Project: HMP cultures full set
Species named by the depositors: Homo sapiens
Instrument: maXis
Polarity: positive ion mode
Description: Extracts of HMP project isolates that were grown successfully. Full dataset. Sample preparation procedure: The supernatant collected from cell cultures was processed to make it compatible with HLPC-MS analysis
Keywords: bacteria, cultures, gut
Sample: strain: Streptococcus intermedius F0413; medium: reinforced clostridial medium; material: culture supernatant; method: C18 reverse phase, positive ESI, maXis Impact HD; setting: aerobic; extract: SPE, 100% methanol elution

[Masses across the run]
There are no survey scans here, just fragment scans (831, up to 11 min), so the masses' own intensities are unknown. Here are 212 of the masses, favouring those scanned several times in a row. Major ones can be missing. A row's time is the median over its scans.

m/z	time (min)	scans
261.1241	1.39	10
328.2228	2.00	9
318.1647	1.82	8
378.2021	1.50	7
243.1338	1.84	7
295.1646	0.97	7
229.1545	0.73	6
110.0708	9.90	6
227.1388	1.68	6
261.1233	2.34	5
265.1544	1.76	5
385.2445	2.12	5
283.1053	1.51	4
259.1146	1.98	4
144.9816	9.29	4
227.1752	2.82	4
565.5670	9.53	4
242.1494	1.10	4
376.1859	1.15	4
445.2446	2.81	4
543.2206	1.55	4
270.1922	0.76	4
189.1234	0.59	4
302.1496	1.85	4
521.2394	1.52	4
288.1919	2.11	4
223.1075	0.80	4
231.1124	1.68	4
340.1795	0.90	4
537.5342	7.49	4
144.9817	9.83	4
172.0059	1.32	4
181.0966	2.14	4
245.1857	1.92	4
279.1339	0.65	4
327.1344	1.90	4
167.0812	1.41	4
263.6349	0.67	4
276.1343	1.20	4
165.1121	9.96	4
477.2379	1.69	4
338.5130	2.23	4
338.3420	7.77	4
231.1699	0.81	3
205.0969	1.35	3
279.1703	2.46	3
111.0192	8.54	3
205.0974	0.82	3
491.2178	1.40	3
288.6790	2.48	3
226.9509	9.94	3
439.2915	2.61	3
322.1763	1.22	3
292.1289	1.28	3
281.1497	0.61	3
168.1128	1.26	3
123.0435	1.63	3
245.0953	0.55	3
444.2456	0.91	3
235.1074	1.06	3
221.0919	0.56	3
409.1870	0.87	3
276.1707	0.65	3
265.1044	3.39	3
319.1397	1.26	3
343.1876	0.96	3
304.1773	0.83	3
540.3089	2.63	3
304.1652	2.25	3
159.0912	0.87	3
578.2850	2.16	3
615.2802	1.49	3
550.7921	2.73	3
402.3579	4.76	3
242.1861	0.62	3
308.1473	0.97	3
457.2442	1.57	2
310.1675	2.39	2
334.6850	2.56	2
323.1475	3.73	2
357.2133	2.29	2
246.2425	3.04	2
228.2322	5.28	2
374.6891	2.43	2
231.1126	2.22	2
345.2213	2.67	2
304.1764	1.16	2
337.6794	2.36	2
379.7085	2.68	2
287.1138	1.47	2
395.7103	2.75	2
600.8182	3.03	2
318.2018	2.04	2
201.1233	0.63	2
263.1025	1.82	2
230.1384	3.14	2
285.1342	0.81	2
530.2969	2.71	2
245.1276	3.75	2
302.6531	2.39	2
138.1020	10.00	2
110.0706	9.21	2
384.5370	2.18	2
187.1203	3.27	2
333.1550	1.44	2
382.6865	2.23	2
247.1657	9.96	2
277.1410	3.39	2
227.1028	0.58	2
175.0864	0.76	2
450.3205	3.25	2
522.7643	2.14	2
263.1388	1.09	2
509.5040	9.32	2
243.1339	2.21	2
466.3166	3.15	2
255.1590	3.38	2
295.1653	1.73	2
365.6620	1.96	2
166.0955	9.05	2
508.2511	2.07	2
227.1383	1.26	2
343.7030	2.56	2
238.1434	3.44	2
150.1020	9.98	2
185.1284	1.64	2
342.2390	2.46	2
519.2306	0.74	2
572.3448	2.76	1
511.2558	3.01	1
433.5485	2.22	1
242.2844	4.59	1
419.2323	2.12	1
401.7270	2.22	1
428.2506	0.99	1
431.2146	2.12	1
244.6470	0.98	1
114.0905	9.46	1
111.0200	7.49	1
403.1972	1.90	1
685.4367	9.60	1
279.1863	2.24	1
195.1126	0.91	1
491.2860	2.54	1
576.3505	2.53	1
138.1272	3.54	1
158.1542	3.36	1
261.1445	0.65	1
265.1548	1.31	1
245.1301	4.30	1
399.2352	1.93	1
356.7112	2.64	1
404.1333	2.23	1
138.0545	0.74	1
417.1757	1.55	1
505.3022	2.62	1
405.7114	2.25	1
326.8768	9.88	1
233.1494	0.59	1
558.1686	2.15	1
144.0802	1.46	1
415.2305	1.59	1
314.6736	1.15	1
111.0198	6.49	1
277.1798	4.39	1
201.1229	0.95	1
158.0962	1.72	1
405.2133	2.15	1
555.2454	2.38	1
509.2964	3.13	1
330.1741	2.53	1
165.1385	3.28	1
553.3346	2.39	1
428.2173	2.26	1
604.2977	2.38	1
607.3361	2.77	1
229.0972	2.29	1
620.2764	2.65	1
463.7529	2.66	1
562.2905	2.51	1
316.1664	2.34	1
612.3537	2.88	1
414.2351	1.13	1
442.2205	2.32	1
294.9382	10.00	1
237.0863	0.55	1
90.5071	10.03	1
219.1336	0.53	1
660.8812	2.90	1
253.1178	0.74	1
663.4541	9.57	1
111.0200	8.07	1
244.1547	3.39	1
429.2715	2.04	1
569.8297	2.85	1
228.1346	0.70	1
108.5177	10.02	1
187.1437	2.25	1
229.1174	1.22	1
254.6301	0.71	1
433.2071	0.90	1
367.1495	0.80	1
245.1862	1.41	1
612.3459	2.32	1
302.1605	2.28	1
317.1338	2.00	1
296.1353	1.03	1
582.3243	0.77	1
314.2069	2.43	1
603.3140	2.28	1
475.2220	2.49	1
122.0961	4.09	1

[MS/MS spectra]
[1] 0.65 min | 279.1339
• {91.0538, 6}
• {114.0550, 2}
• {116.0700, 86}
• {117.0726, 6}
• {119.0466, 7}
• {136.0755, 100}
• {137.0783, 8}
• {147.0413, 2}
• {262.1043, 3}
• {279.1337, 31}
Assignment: tyrosyl-proline, C14H18N2O4, [M+H]+, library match (level 2). SMILES NC(Cc1ccc(O)cc1)C(=O)N1CCCC1C(=O)O. Belongs to Organic acids and derivatives > Carboxylic acids and derivatives.
Fragment ions:
- m/z 91.0538 C7H7+ benzyl/tropylium
- m/z 114.0550 C5H8NO2+ (piece *N1CCCC1C(=O)O)
- m/z 116.0700 C5H10NO2+ (piece *N1CCCC1C(=O)O)
- m/z 136.0755 C8H10NO+ tyrosine immonium
- m/z 262.1043 C14H16NO4+ (loss of NH3)
- m/z 279.1337 C14H19N2O4+ precursor

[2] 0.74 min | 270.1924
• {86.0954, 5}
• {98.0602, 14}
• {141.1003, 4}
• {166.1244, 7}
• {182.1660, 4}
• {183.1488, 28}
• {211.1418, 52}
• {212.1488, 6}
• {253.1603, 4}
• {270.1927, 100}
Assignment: Tentatively cyclo(L-Leu-Arg), CC(C)CC1NC(=O)C(CCCNC(=N)N)NC1=O or a related isomer (C12H23N5O2, [M+H]+). Estimated probability 0.57. Likely class: Carboxylic acids and derivatives.
Fragment ions:
- m/z 86.0954 C5H12N+ (loss of C7H12N4O2)
- m/z 98.0602 C5H8NO+ (loss of C7H16N4O)
- m/z 183.1488 C10H19N2O+ (loss of C2H5N3O)
- m/z 212.1488 C9H18N5O+ (loss of C3H6O)
- m/z 270.1927 C12H24N5O2+ precursor

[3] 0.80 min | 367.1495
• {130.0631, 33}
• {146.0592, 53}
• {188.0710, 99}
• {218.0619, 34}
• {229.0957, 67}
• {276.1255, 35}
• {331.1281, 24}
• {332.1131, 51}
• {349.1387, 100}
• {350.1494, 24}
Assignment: [M+H]+ of C17H22N2O7; probably 1-beta-D-Glucopyranosyl-L-tryptophan, NC(Cc1cn(C2OC(CO)C(O)C(O)C2O)c2ccccc12)C(=O)O or a near isomer. Estimated probability 0.72.
Candidates for C17H22N2O7 [M+H]+, with the chance of each:
- 1-beta-D-Glucopyranosyl-L-tryptophan, NC(Cc1cn(C2OC(CO)C(O)C(O)C2O)c2ccccc12)C(=O)O: 10%
- Tryptophan 2-C-mannoside, NC(Cc1c(C2OC(CO)C(O)C(O)C2O)[nH]c2ccccc12)C(=O)O: 10%
- other: 80%
Fragment ions:
- m/z 146.0592 C9H8NO+
- m/z 188.0710 C11H10NO2+ (loss of C6H13NO5)
- m/z 229.0957 C13H13N2O2+ (loss of C4H10O5)
- m/z 331.1281 C17H19N2O5+ (loss of 2 H2O)
- m/z 332.1131 C17H18NO6+ (loss of H2O + NH3)
- m/z 349.1387 C17H21N2O6+ (loss of H2O)

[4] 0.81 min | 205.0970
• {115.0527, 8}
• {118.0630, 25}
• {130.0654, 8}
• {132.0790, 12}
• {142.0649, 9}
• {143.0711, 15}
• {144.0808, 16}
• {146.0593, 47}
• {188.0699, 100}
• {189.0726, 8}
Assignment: [M+H]+, C11H12N2O2, [nH]1cc(CC(N)C(=O)O)c2ccccc12, Tryptophan [level 2]. Belongs to Organoheterocyclic compounds / Indoles and derivatives.
Fragment ions:
- m/z 115.0527 C9H7+ (loss of C2H6N2O2)
- m/z 130.0654 C9H8N+ indolylmethyl (quinolinium)
- m/z 132.0790 C9H10N+ (piece *Cc1c[nH]c2ccccc12)
- m/z 142.0649 C10H8N+ (loss of CH5NO2)
- m/z 144.0808 C10H10N+ (loss of CH3NO2)
- m/z 146.0593 C9H8NO+ (loss of C2H5NO)
- m/z 188.0699 C11H10NO2+ (loss of NH3)

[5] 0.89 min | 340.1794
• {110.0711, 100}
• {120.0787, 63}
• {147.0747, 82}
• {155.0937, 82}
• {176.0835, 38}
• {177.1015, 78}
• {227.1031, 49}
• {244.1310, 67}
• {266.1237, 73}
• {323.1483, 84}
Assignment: Tentatively Alogliptin, Cn1c(=O)cc(N2CCCC(N)C2)n(Cc2ccccc2C#N)c1=O or a related isomer (C18H21N5O2, [M+H]+). A better scan would help confirm this. Estimated probability 0.67.
Candidates for C18H21N5O2 [M+H]+, with the chance of each:
- Alogliptin, Cn1c(=O)cc(N2CCCC(N)C2)n(Cc2ccccc2C#N)c1=O: 38%
- other: 62%
Fragment ions:
- m/z 110.0711 C5H8N3+
- m/z 176.0835 C11H12O2+•
- m/z 177.1015 C10H13N2O+ (loss of C8H9N3O)
- m/z 227.1031 C13H13N3O+•
- m/z 323.1483 C18H19N4O2+ (loss of NH3)

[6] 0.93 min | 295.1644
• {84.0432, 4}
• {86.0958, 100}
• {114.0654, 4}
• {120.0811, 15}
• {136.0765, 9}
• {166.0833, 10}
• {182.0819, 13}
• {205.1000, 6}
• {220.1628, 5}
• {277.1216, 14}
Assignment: [M+H]+ of C15H22N2O4; probably H-Leu-Tyr-OH, CC(C)CC(N)C(=O)NC(Cc1ccc(O)cc1)C(=O)O or a near isomer. Estimated probability 0.76. Likely class: Carboxylic acids and derivatives. A better scan would help confirm this.
Candidates for C15H22N2O4 [M+H]+, with the chance of each:
- H-Leu-Tyr-OH, CC(C)CC(N)C(=O)NC(Cc1ccc(O)cc1)C(=O)O: 25%
- Ile-Tyr, CCC(C)C(N)C(=O)NC(Cc1ccc(O)cc1)C(=O)O: 12%
- 2-(6-aminohexanoylamino)-3-(4-hydroxyphenyl)propanoic acid, NCCCCCC(=O)NC(Cc1ccc(O)cc1)C(=O)O: 3%
- other: 60%
Fragment ions:
- m/z 86.0958 C5H12N+
- m/z 182.0819 C12H10N2+•

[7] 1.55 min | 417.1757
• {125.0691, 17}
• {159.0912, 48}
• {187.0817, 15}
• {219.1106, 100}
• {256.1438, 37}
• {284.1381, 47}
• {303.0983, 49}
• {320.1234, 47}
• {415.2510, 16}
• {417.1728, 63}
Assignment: Tentatively O=C(O)CC(NC(=O)C(Cc1c[nH]c2ccccc12)NC(=O)C1CCCN1)C(=O)O or a related isomer (C20H24N4O6, [M+H]+). Estimated probability 0.56.
Fragment ions:
- m/z 159.0912 C10H11N2+
- m/z 187.0817 C6H11N4O3+
- m/z 219.1106 C12H15N2O2+ (loss of C8H10N2O4)
- m/z 256.1438 C15H18N3O+ (loss of C5H7NO5)
- m/z 284.1381 C16H18N3O2+ (loss of C4H7NO4)
- m/z 320.1234 C15H18N3O5+ (loss of C5H7NO)
- m/z 417.1728 C20H25N4O6+ precursor

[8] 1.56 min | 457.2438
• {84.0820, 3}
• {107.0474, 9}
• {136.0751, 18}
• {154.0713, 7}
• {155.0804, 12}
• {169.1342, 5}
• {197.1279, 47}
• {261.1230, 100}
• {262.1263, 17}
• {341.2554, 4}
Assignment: Tentatively Mabetailiamide, CC(C)C1NC(=O)C2CCCN2C(=O)C(Cc2ccc(O)cc2)NC(=O)C2CCCN2C1=O or a related isomer (C24H32N4O5, [M+H]+). Estimated probability 0.58. Likely class: Carboxylic acids and derivatives.
Fragment ions:
- m/z 136.0751 C8H10NO+
- m/z 154.0713 C4H12NO5+
- m/z 155.0804 C7H11N2O2+
- m/z 197.1279 C10H17N2O2+
- m/z 261.1230 C14H17N2O3+ (loss of C10H16N2O2)
- m/z 341.2554 C22H33N2O+ (loss of C2N2O4)

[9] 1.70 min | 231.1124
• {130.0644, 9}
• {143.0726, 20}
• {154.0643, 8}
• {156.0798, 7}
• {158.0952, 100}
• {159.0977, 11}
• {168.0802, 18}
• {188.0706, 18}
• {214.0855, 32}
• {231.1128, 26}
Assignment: Level 2: Tetrahydroharman-3-carboxylic acid | C13H14N2O2 | [M+H]+ | CC1NC(C(=O)O)Cc2c1[nH]c1ccccc21. Belongs to Harmala alkaloids.
Fragment ions:
- m/z 130.0644 C9H8N+ indolylmethyl (quinolinium)
- m/z 143.0726 C10H9N+•
- m/z 154.0643 C11H8N+ (loss of C2H7NO2)
- m/z 156.0798 C11H10N+ (loss of C2H5NO2)
- m/z 158.0952 C11H12N+ (loss of C2H3NO2)
- m/z 168.0802 C12H10N+ (loss of CH5NO2)
- m/z 188.0706 C11H10NO2+ (loss of C2H5N)
- m/z 214.0855 C13H12NO2+ (loss of NH3)
- m/z 231.1128 C13H15N2O2+ precursor

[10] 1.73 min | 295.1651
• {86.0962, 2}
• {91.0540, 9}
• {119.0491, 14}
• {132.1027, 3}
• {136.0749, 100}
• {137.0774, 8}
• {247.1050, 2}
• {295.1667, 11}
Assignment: C15H22N2O4, seen as [M+H]+. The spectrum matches H-Tyr-Leu-OH, Oc1ccc(CC(N)C(=O)NC(CC(C)C)C(=O)O)cc1 (MSI level 2). Ambiguous: H-Tyr-Ile-OH (CCC(C)C(NC(=O)C(N)Cc1ccc(O)cc1)C(=O)O) fits too. Compound class: Organic acids and derivatives / Carboxylic acids and derivatives.
Fragment ions:
- m/z 86.0962 C5H12N+
- m/z 91.0540 C7H7+
- m/z 119.0491 C8H7O+ (loss of C7H16N2O3)
- m/z 136.0749 C8H10NO+ (loss of C7H13NO3)
- m/z 295.1667 C15H23N2O4+ precursor

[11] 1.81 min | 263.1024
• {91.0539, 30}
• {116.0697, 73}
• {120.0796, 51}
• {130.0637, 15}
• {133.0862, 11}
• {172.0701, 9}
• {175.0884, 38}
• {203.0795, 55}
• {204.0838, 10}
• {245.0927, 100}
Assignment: Tentatively O=C(O)CC1NC(=O)C(Cc2ccccc2)NC1=O or a related isomer (C13H14N2O4, [M+H]+). Estimated probability 0.63. Likely class: Carboxylic acids and derivatives.
Fragment ions:
- m/z 91.0539 C7H7+ (loss of C6H8N2O4)
- m/z 116.0697 C5H10NO2+ (loss of C8H5NO2)
- m/z 130.0637 C9H8N+ (loss of C4H7NO4)
- m/z 203.0795 C11H11N2O2+ (loss of C2H4O2)
- m/z 245.0927 C13H13N2O3+ (loss of H2O)

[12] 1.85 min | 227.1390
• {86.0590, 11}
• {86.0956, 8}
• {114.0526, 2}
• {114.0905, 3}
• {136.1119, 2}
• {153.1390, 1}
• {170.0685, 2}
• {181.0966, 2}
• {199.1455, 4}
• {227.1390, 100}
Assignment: Putatively cyclo(L-Leu-L-4-Hyp) (C11H18N2O3, [M+H]+): CC(C)CC1NC(=O)C2CC(O)CN2C1=O A positional isomer or stereoisomer could give the same spectrum. Belongs to Organic acids and derivatives / Carboxylic acids and derivatives.
Fragment ions:
- m/z 86.0590 C4H8NO+ (loss of C7H11NO2)
- m/z 86.0956 C5H12N+ (loss of C6H7NO3)
- m/z 114.0905 C6H12NO+ (loss of C5H7NO2)
- m/z 136.1119 C9H14N+ (loss of C2H5NO3)
- m/z 153.1390 C9H17N2+ (loss of C2H2O3)
- m/z 227.1390 C11H19N2O3+ precursor

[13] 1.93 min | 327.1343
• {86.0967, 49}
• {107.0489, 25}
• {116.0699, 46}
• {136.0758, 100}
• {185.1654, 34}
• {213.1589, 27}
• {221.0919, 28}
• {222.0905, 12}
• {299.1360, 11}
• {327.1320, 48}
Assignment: [M+H]+ of C18H18N2O4; probably O=C1NC(Cc2ccc(O)cc2)C(=O)NC1Cc1ccc(O)cc1 or a near isomer. Estimated probability 0.76. Likely class: Carboxylic acids and derivatives.
Fragment ions:
- m/z 86.0967 C5H12N+
- m/z 107.0489 C7H7O+
- m/z 116.0699 C5H10NO2+
- m/z 136.0758 C8H10NO+ (loss of C10H9NO3)
- m/z 221.0919 C11H13N2O3+ (loss of C7H6O)
- m/z 222.0905 C15H12NO+ (loss of C3H7NO3)
- m/z 299.1360 C17H19N2O3+ (loss of CO)
- m/z 327.1320 C18H19N2O4+ precursor

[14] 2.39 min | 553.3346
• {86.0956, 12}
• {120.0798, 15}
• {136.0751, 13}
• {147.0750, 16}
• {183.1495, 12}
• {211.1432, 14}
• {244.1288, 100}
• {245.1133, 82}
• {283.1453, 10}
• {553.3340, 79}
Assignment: Tentatively CC(C)CC(N)C(=O)N1CCCC1C(=O)NC(C(=O)N1CCCC1C(=O)NC(CCC(N)=O)C(=O)O)C(C)C or a related isomer (C26H44N6O7, [M+H]+). Estimated probability 0.57.
Fragment ions:
- m/z 86.0956 C5H12N+
- m/z 136.0751 C8H10NO+
- m/z 147.0750 C5H11N2O3+
- m/z 183.1495 C10H19N2O+
- m/z 211.1432 C11H19N2O2+
- m/z 244.1288 C10H18N3O4+
- m/z 283.1453 C22H19+
- m/z 553.3340 C26H45N6O7+ precursor

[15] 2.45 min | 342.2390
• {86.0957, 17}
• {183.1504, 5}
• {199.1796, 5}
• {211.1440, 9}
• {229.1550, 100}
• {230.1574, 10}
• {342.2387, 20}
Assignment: C17H31N3O4, seen as [M+H]+. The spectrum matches diprotin A, CCC(C)C(N)C(=O)N1CCCC1C(=O)NC(C(=O)O)C(C)CC (MSI level 2). Stereochemistry is not determined. Class: Organic acids and derivatives / Carboxylic acids and derivatives.
Fragment ions:
- m/z 86.0957 C5H12N+
- m/z 211.1440 C11H19N2O2+ (loss of C6H13NO2)
- m/z 229.1550 C11H21N2O3+ (loss of C6H11NO)
- m/z 342.2387 C17H32N3O4+ precursor

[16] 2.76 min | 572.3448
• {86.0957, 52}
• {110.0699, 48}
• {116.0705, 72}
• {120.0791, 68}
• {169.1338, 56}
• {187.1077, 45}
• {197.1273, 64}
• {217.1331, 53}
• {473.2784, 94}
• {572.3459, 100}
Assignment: Tentatively CC(C)CC(NC(=O)C(Cc1ccccc1)NC(=O)C1CCCN1C(=O)C1CCCN1C(=O)C(N)C(C)C)C(=O)O or a related isomer (C30H45N5O6, [M+H]+). Estimated probability 0.51.
Candidates for C30H45N5O6 [M+H]+, with the chance of each:
- CC(C)CC(NC(=O)C(Cc1ccccc1)NC(=O)C1CCCN1C(=O)C1CCCN1C(=O)C(N)C(C)C)C(=O)O: 18%
- CCC(C)C(NC(=O)C(Cc1ccccc1)NC(=O)C1CCCN1C(=O)C1CCCN1C(=O)C(N)C(C)C)C(=O)O (in silico): 3%
- other: 79%
Fragment ions:
- m/z 86.0957 C5H12N+
- m/z 110.0699 C5H8N3+
- m/z 116.0705 C5H10NO2+
- m/z 169.1338 C9H17N2O+
- m/z 187.1077 C8H15N2O3+
- m/z 197.1273 C10H17N2O2+
- m/z 217.1331 C13H17N2O+
- m/z 572.3459 C30H46N5O6+ precursor

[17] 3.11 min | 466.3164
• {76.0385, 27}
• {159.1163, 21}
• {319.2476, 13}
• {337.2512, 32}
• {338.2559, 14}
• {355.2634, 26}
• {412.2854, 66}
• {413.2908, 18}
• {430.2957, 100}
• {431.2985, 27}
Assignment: [M+H]+ of C26H43NO6. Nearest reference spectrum glycohyocholic acid, C12(C)CCC(O)CC1C(O)C(O)C1C3CCC(C(C)CCC(=O)NCC(=O)O)C3(C)CCC12; the fit is partial, so an isomer is as likely. Compound class: Lipids and lipid-like molecules > Steroids and steroid derivatives.
Fragment ions:
- m/z 76.0385 C2H6NO2+
- m/z 319.2476 C17H35O5+ (loss of C9H9NO)
- m/z 337.2512 C24H33O+
- m/z 355.2634 C24H35O2+
- m/z 412.2854 C26H38NO3+ (loss of 3 H2O)
- m/z 430.2957 C26H40NO4+ (loss of 2 H2O)

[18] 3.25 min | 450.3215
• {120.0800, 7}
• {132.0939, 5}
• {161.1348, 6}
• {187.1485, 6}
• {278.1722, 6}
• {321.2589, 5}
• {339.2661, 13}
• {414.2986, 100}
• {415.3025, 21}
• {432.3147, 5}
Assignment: Level 3: C26H43NO5 | [M+H]+ | Glycoursodeoxycholic acid or isomer | C(NC(=O)CCC(C)C1CCC2C3C(O)CC4CC(O)CCC4(C)C3CCC12C)C(=O)O Could also be Glycohyodeoxycholic acid (CC(CCC(=O)NCC(=O)O)C1CCC2C3CC(O)C4CC(O)CCC4(C)C3CCC12C). Compound class: Steroids and steroid derivatives.
Fragment ions:
- m/z 339.2661 C24H35O+
- m/z 414.2986 C26H40NO3+ (loss of 2 H2O)

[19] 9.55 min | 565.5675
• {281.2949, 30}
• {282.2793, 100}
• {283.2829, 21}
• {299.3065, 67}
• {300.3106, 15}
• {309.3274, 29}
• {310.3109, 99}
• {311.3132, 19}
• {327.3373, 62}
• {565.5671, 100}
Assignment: [M+H]+ of C36H72N2O2; probably N-[2-(hexadecanoylamino)ethyl]octadecanamide, CCCCCCCCCCCCCCCCCC(=O)NCCNC(=O)CCCCCCCCCCCCCCC or a near isomer. Estimated probability 0.73. Likely class: Fatty Acyls.
Fragment ions:
- m/z 281.2949 C18H37N2+
- m/z 282.2793 C18H36NO+
- m/z 299.3065 C18H39N2O+
- m/z 309.3274 C20H41N2+
- m/z 310.3109 C20H40NO+
- m/z 327.3373 C20H43N2O+
- m/z 565.5671 C36H73N2O2+ precursor

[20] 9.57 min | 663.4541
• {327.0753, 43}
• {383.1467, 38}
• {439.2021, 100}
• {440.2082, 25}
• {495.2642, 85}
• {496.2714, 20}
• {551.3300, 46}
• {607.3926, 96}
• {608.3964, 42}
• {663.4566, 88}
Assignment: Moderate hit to Tris(2,4-di-tert-butylphenyl)phosphate, CC(C)(C)c1ccc(OP(=O)(Oc2ccc(C(C)(C)C)cc2C(C)(C)C)Oc2ccc(C(C)(C)C)cc2C(C)(C)C)c(C(C)(C)C)c1; C42H63O4P as [M+H]+. The formula is firmer than the structure. Belongs to Organic acids and derivatives > Organic phosphoric acids and derivatives.
Fragment ions:
- m/z 327.0753 C18H16O4P+
- m/z 439.2021 C26H32O4P+
- m/z 495.2642 C30H40O4P+ (loss of C12H24)
- m/z 496.2714 C30H41O4P+•
- m/z 551.3300 C34H48O4P+ (loss of C8H16)
- m/z 607.3926 C38H56O4P+ (loss of C4H8)
- m/z 663.4566 C42H64O4P+ precursor

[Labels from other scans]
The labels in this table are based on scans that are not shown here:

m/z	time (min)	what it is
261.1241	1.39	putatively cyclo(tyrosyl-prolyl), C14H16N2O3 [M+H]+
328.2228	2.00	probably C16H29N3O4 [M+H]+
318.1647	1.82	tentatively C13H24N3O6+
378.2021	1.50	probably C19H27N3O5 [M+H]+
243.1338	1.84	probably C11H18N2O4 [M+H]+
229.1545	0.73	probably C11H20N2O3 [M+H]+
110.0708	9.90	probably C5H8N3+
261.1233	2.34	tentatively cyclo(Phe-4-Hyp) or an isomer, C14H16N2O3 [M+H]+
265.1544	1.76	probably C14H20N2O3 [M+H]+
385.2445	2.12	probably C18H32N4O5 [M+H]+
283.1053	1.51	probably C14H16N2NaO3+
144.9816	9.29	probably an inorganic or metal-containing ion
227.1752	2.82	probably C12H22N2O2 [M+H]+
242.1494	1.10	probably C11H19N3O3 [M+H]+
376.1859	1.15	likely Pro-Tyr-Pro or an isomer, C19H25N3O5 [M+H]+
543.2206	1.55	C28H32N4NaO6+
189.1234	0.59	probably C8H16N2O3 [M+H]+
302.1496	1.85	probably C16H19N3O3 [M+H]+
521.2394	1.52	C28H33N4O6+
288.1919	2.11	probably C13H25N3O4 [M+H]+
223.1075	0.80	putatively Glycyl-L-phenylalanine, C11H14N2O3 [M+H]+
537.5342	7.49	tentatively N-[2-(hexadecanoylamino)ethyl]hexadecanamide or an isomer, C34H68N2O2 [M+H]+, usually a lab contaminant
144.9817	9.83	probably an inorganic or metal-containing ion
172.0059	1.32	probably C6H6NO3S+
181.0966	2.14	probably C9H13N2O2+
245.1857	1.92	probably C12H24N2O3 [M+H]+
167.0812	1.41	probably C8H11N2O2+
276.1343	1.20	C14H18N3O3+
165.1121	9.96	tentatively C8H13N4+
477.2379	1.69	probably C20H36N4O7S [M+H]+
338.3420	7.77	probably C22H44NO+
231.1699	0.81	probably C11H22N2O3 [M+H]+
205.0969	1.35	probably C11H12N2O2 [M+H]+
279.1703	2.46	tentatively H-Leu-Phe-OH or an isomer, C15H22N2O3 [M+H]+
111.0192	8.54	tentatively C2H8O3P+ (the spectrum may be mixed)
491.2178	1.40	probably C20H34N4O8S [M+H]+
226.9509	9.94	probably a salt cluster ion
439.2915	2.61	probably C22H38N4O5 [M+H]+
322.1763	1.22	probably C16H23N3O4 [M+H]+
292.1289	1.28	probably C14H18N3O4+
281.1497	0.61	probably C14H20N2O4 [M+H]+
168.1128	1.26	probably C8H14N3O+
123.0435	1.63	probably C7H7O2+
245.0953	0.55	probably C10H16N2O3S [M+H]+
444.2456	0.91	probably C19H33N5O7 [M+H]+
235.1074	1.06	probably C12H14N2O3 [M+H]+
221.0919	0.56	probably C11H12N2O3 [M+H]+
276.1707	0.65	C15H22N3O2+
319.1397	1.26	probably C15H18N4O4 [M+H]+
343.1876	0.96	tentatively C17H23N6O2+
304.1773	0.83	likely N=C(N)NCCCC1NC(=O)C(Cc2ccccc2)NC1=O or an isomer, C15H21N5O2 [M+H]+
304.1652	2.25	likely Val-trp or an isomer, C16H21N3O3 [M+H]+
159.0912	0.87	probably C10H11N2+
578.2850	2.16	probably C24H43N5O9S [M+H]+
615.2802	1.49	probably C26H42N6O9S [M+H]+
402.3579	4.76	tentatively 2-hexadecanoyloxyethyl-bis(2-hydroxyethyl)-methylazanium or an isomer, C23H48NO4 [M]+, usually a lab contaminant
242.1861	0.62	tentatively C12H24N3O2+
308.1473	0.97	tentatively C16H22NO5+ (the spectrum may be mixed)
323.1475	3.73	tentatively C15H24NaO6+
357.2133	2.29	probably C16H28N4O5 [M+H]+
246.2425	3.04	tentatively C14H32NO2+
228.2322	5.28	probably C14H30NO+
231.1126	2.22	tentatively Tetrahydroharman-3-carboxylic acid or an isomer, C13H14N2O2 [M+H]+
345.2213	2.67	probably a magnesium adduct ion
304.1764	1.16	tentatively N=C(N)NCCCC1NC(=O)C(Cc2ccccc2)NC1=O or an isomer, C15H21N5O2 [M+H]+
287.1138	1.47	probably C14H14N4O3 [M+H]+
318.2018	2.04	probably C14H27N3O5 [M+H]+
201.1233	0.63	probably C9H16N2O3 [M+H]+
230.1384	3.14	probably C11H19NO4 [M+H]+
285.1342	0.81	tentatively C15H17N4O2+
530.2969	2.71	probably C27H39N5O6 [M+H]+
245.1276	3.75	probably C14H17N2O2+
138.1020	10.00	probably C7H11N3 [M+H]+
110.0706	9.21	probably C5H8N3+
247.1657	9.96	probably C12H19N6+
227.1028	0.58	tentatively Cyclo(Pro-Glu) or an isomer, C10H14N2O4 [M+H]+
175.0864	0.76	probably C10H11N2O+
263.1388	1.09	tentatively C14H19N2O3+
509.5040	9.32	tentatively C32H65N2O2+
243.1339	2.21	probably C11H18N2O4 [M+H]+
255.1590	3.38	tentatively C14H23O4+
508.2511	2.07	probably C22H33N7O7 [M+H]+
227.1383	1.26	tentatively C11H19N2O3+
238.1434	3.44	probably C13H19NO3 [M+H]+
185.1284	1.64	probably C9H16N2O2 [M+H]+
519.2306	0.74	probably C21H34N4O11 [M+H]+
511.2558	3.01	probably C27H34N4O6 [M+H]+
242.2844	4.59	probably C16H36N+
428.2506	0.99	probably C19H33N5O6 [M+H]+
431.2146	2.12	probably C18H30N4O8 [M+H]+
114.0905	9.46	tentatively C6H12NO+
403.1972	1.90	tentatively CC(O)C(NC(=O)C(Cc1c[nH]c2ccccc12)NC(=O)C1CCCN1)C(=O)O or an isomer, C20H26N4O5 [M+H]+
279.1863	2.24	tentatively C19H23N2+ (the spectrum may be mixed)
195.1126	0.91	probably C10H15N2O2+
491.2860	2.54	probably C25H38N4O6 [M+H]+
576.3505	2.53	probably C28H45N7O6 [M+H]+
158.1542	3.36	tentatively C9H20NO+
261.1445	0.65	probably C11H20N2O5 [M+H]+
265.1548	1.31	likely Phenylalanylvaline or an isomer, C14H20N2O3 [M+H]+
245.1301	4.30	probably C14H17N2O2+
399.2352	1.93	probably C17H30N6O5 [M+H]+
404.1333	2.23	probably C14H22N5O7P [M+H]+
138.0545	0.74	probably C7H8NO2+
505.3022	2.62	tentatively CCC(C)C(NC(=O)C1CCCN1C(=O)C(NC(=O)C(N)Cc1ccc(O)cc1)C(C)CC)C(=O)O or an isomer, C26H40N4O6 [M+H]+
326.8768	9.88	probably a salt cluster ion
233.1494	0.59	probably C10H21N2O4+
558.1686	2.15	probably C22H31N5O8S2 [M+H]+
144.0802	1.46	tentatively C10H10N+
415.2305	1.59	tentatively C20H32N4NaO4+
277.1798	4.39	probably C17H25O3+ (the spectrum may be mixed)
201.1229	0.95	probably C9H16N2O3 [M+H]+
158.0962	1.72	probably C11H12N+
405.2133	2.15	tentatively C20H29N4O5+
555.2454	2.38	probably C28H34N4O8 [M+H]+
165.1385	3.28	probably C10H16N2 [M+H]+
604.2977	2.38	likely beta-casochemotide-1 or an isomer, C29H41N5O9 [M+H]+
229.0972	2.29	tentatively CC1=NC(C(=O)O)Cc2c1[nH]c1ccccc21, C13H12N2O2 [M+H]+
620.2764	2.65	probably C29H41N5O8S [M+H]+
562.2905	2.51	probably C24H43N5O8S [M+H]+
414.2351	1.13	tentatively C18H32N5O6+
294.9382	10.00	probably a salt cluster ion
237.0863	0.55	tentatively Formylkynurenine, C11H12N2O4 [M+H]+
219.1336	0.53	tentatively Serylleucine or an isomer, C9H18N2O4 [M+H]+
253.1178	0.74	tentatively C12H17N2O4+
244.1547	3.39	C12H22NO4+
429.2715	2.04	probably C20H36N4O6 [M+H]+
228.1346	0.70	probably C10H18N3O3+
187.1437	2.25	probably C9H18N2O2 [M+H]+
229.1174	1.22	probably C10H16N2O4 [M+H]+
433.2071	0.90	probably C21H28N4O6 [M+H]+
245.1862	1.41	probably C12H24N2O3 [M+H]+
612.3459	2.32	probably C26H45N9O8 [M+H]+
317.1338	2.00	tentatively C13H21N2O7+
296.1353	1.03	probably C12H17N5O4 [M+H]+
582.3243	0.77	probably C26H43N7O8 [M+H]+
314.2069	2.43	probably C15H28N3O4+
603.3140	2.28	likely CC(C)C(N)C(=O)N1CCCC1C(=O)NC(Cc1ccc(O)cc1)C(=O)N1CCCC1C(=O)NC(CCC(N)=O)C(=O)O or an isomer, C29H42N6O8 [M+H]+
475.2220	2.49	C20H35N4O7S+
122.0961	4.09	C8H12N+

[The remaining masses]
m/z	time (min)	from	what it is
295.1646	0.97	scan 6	likely H-Leu-Tyr-OH or an isomer, C15H22N2O4 [M+H]+
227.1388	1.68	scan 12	putatively cyclo(L-Leu-L-4-Hyp) or an isomer, C11H18N2O3 [M+H]+
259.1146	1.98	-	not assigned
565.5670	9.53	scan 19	likely N-[2-(hexadecanoylamino)ethyl]octadecanamide or an isomer, C36H72N2O2 [M+H]+, usually a lab contaminant
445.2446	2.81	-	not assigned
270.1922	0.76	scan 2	tentatively cyclo(L-Leu-Arg) or an isomer, C12H23N5O2 [M+H]+
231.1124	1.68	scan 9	putatively Tetrahydroharman-3-carboxylic acid, C13H14N2O2 [M+H]+
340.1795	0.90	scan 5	tentatively Alogliptin or an isomer, C18H21N5O2 [M+H]+
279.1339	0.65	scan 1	putatively tyrosyl-proline, C14H18N2O4 [M+H]+
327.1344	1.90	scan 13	likely O=C1NC(Cc2ccc(O)cc2)C(=O)NC1Cc1ccc(O)cc1 or an isomer, C18H18N2O4 [M+H]+
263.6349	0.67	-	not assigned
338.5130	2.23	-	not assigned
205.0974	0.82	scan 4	putatively Tryptophan, C11H12N2O2 [M+H]+
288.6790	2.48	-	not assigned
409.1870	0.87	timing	probably [2M+H]+ of the molecule that gives 205.0974 (putatively Tryptophan)
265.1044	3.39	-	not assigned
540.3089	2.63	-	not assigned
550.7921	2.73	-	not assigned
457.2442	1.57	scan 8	tentatively Mabetailiamide or an isomer, C24H32N4O5 [M+H]+
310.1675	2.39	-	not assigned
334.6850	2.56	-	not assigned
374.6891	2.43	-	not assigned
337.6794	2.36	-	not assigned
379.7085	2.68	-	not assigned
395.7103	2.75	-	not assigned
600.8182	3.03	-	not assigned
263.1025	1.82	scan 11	tentatively O=C(O)CC1NC(=O)C(Cc2ccccc2)NC1=O or an isomer, C13H14N2O4 [M+H]+
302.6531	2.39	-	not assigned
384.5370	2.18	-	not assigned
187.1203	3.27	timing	probably [M+Na]+ of the molecule that gives 165.1385 (C10H16N2)
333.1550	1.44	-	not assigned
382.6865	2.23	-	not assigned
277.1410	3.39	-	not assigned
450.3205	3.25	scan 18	tentatively Glycoursodeoxycholic acid or an isomer, C26H43NO5 [M+H]+
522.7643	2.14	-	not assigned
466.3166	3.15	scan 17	tentatively glycohyocholic acid or an isomer, C26H43NO6 [M+H]+
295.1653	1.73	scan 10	putatively H-Tyr-Leu-OH or an isomer, C15H22N2O4 [M+H]+
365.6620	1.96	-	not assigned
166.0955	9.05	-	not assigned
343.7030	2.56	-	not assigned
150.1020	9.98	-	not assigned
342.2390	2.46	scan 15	putatively diprotin A or an isomer, C17H31N3O4 [M+H]+
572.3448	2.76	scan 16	tentatively CC(C)CC(NC(=O)C(Cc1ccccc1)NC(=O)C1CCCN1C(=O)C1CCCN1C(=O)C(N)C(C)C)C(=O)O or an isomer, C30H45N5O6 [M+H]+
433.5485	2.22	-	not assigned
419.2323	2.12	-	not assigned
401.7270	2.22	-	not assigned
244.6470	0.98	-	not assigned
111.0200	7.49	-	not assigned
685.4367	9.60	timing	probably [M+Na]+ of the molecule that gives 663.4541 (tentatively Tris(2,4-di-tert-butylphenyl)phosphate or an isomer), usually a lab contaminant
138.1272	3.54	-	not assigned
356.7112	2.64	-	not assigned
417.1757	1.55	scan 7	tentatively O=C(O)CC(NC(=O)C(Cc1c[nH]c2ccccc12)NC(=O)C1CCCN1)C(=O)O or an isomer, C20H24N4O6 [M+H]+
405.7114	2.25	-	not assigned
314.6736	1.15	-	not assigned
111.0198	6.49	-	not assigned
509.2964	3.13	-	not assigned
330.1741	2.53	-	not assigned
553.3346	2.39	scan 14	tentatively CC(C)CC(N)C(=O)N1CCCC1C(=O)NC(C(=O)N1CCCC1C(=O)NC(CCC(N)=O)C(=O)O)C(C)C or an isomer, C26H44N6O7 [M+H]+
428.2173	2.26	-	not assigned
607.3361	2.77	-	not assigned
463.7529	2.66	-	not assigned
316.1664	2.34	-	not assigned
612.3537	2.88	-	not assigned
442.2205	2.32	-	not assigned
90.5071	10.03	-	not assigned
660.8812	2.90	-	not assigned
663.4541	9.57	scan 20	tentatively Tris(2,4-di-tert-butylphenyl)phosphate or an isomer, C42H63O4P [M+H]+, usually a lab contaminant
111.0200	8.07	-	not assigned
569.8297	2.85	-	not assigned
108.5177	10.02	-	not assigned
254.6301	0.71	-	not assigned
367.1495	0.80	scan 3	likely 1-beta-D-Glucopyranosyl-L-tryptophan or an isomer, C17H22N2O7 [M+H]+
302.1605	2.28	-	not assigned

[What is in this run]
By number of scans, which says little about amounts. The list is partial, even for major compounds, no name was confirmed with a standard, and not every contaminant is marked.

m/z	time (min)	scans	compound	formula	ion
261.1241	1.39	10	putatively cyclo(tyrosyl-prolyl)	C14H16N2O3	[M+H]+
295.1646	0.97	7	likely H-Leu-Tyr-OH or an isomer	C15H22N2O4	[M+H]+
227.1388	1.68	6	putatively cyclo(L-Leu-L-4-Hyp) or an isomer	C11H18N2O3	[M+H]+
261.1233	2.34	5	tentatively cyclo(Phe-4-Hyp) or an isomer	C14H16N2O3	[M+H]+
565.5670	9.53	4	likely N-[2-(hexadecanoylamino)ethyl]octadecanamide or an isomer, usually a lab contaminant	C36H72N2O2	[M+H]+
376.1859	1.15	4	likely Pro-Tyr-Pro or an isomer	C19H25N3O5	[M+H]+
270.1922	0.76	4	tentatively cyclo(L-Leu-Arg) or an isomer	C12H23N5O2	[M+H]+
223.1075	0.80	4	putatively Glycyl-L-phenylalanine	C11H14N2O3	[M+H]+
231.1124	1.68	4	putatively Tetrahydroharman-3-carboxylic acid	C13H14N2O2	[M+H]+
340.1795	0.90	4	tentatively Alogliptin or an isomer	C18H21N5O2	[M+H]+
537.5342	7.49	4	tentatively N-[2-(hexadecanoylamino)ethyl]hexadecanamide or an isomer, usually a lab contaminant	C34H68N2O2	[M+H]+
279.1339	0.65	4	putatively tyrosyl-proline	C14H18N2O4	[M+H]+
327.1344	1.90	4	likely O=C1NC(Cc2ccc(O)cc2)C(=O)NC1Cc1ccc(O)cc1 or an isomer	C18H18N2O4	[M+H]+
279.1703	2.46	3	tentatively H-Leu-Phe-OH or an isomer	C15H22N2O3	[M+H]+
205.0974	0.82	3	putatively Tryptophan	C11H12N2O2	[M+H]+
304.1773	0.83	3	likely N=C(N)NCCCC1NC(=O)C(Cc2ccccc2)NC1=O or an isomer	C15H21N5O2	[M+H]+
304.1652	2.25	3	likely Val-trp or an isomer	C16H21N3O3	[M+H]+
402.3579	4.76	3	tentatively 2-hexadecanoyloxyethyl-bis(2-hydroxyethyl)-methylazanium or an isomer, usually a lab contaminant	C23H48NO4	[M]+
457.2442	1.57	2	tentatively Mabetailiamide or an isomer	C24H32N4O5	[M+H]+
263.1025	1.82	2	tentatively O=C(O)CC1NC(=O)C(Cc2ccccc2)NC1=O or an isomer	C13H14N2O4	[M+H]+
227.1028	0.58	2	tentatively Cyclo(Pro-Glu) or an isomer	C10H14N2O4	[M+H]+
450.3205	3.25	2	tentatively Glycoursodeoxycholic acid or an isomer	C26H43NO5	[M+H]+
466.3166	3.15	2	tentatively glycohyocholic acid or an isomer	C26H43NO6	[M+H]+
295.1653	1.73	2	putatively H-Tyr-Leu-OH or an isomer	C15H22N2O4	[M+H]+
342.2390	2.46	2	putatively diprotin A or an isomer	C17H31N3O4	[M+H]+
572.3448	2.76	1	tentatively CC(C)CC(NC(=O)C(Cc1ccccc1)NC(=O)C1CCCN1C(=O)C1CCCN1C(=O)C(N)C(C)C)C(=O)O or an isomer	C30H45N5O6	[M+H]+
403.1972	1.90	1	tentatively CC(O)C(NC(=O)C(Cc1c[nH]c2ccccc12)NC(=O)C1CCCN1)C(=O)O or an isomer	C20H26N4O5	[M+H]+
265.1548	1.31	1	likely Phenylalanylvaline or an isomer	C14H20N2O3	[M+H]+
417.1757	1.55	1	tentatively O=C(O)CC(NC(=O)C(Cc1c[nH]c2ccccc12)NC(=O)C1CCCN1)C(=O)O or an isomer	C20H24N4O6	[M+H]+
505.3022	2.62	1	tentatively CCC(C)C(NC(=O)C1CCCN1C(=O)C(NC(=O)C(N)Cc1ccc(O)cc1)C(C)CC)C(=O)O or an isomer	C26H40N4O6	[M+H]+
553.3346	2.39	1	tentatively CC(C)CC(N)C(=O)N1CCCC1C(=O)NC(C(=O)N1CCCC1C(=O)NC(CCC(N)=O)C(=O)O)C(C)C or an isomer	C26H44N6O7	[M+H]+
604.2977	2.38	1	likely beta-casochemotide-1 or an isomer	C29H41N5O9	[M+H]+
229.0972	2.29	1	tentatively CC1=NC(C(=O)O)Cc2c1[nH]c1ccccc21	C13H12N2O2	[M+H]+
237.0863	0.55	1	tentatively Formylkynurenine	C11H12N2O4	[M+H]+
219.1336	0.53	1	tentatively Serylleucine or an isomer	C9H18N2O4	[M+H]+
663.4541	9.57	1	tentatively Tris(2,4-di-tert-butylphenyl)phosphate or an isomer, usually a lab contaminant	C42H63O4P	[M+H]+
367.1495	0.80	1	likely 1-beta-D-Glucopyranosyl-L-tryptophan or an isomer	C17H22N2O7	[M+H]+
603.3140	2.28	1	likely CC(C)C(N)C(=O)N1CCCC1C(=O)NC(Cc1ccc(O)cc1)C(=O)N1CCCC1C(=O)NC(CCC(N)=O)C(=O)O or an isomer	C29H42N6O8	[M+H]+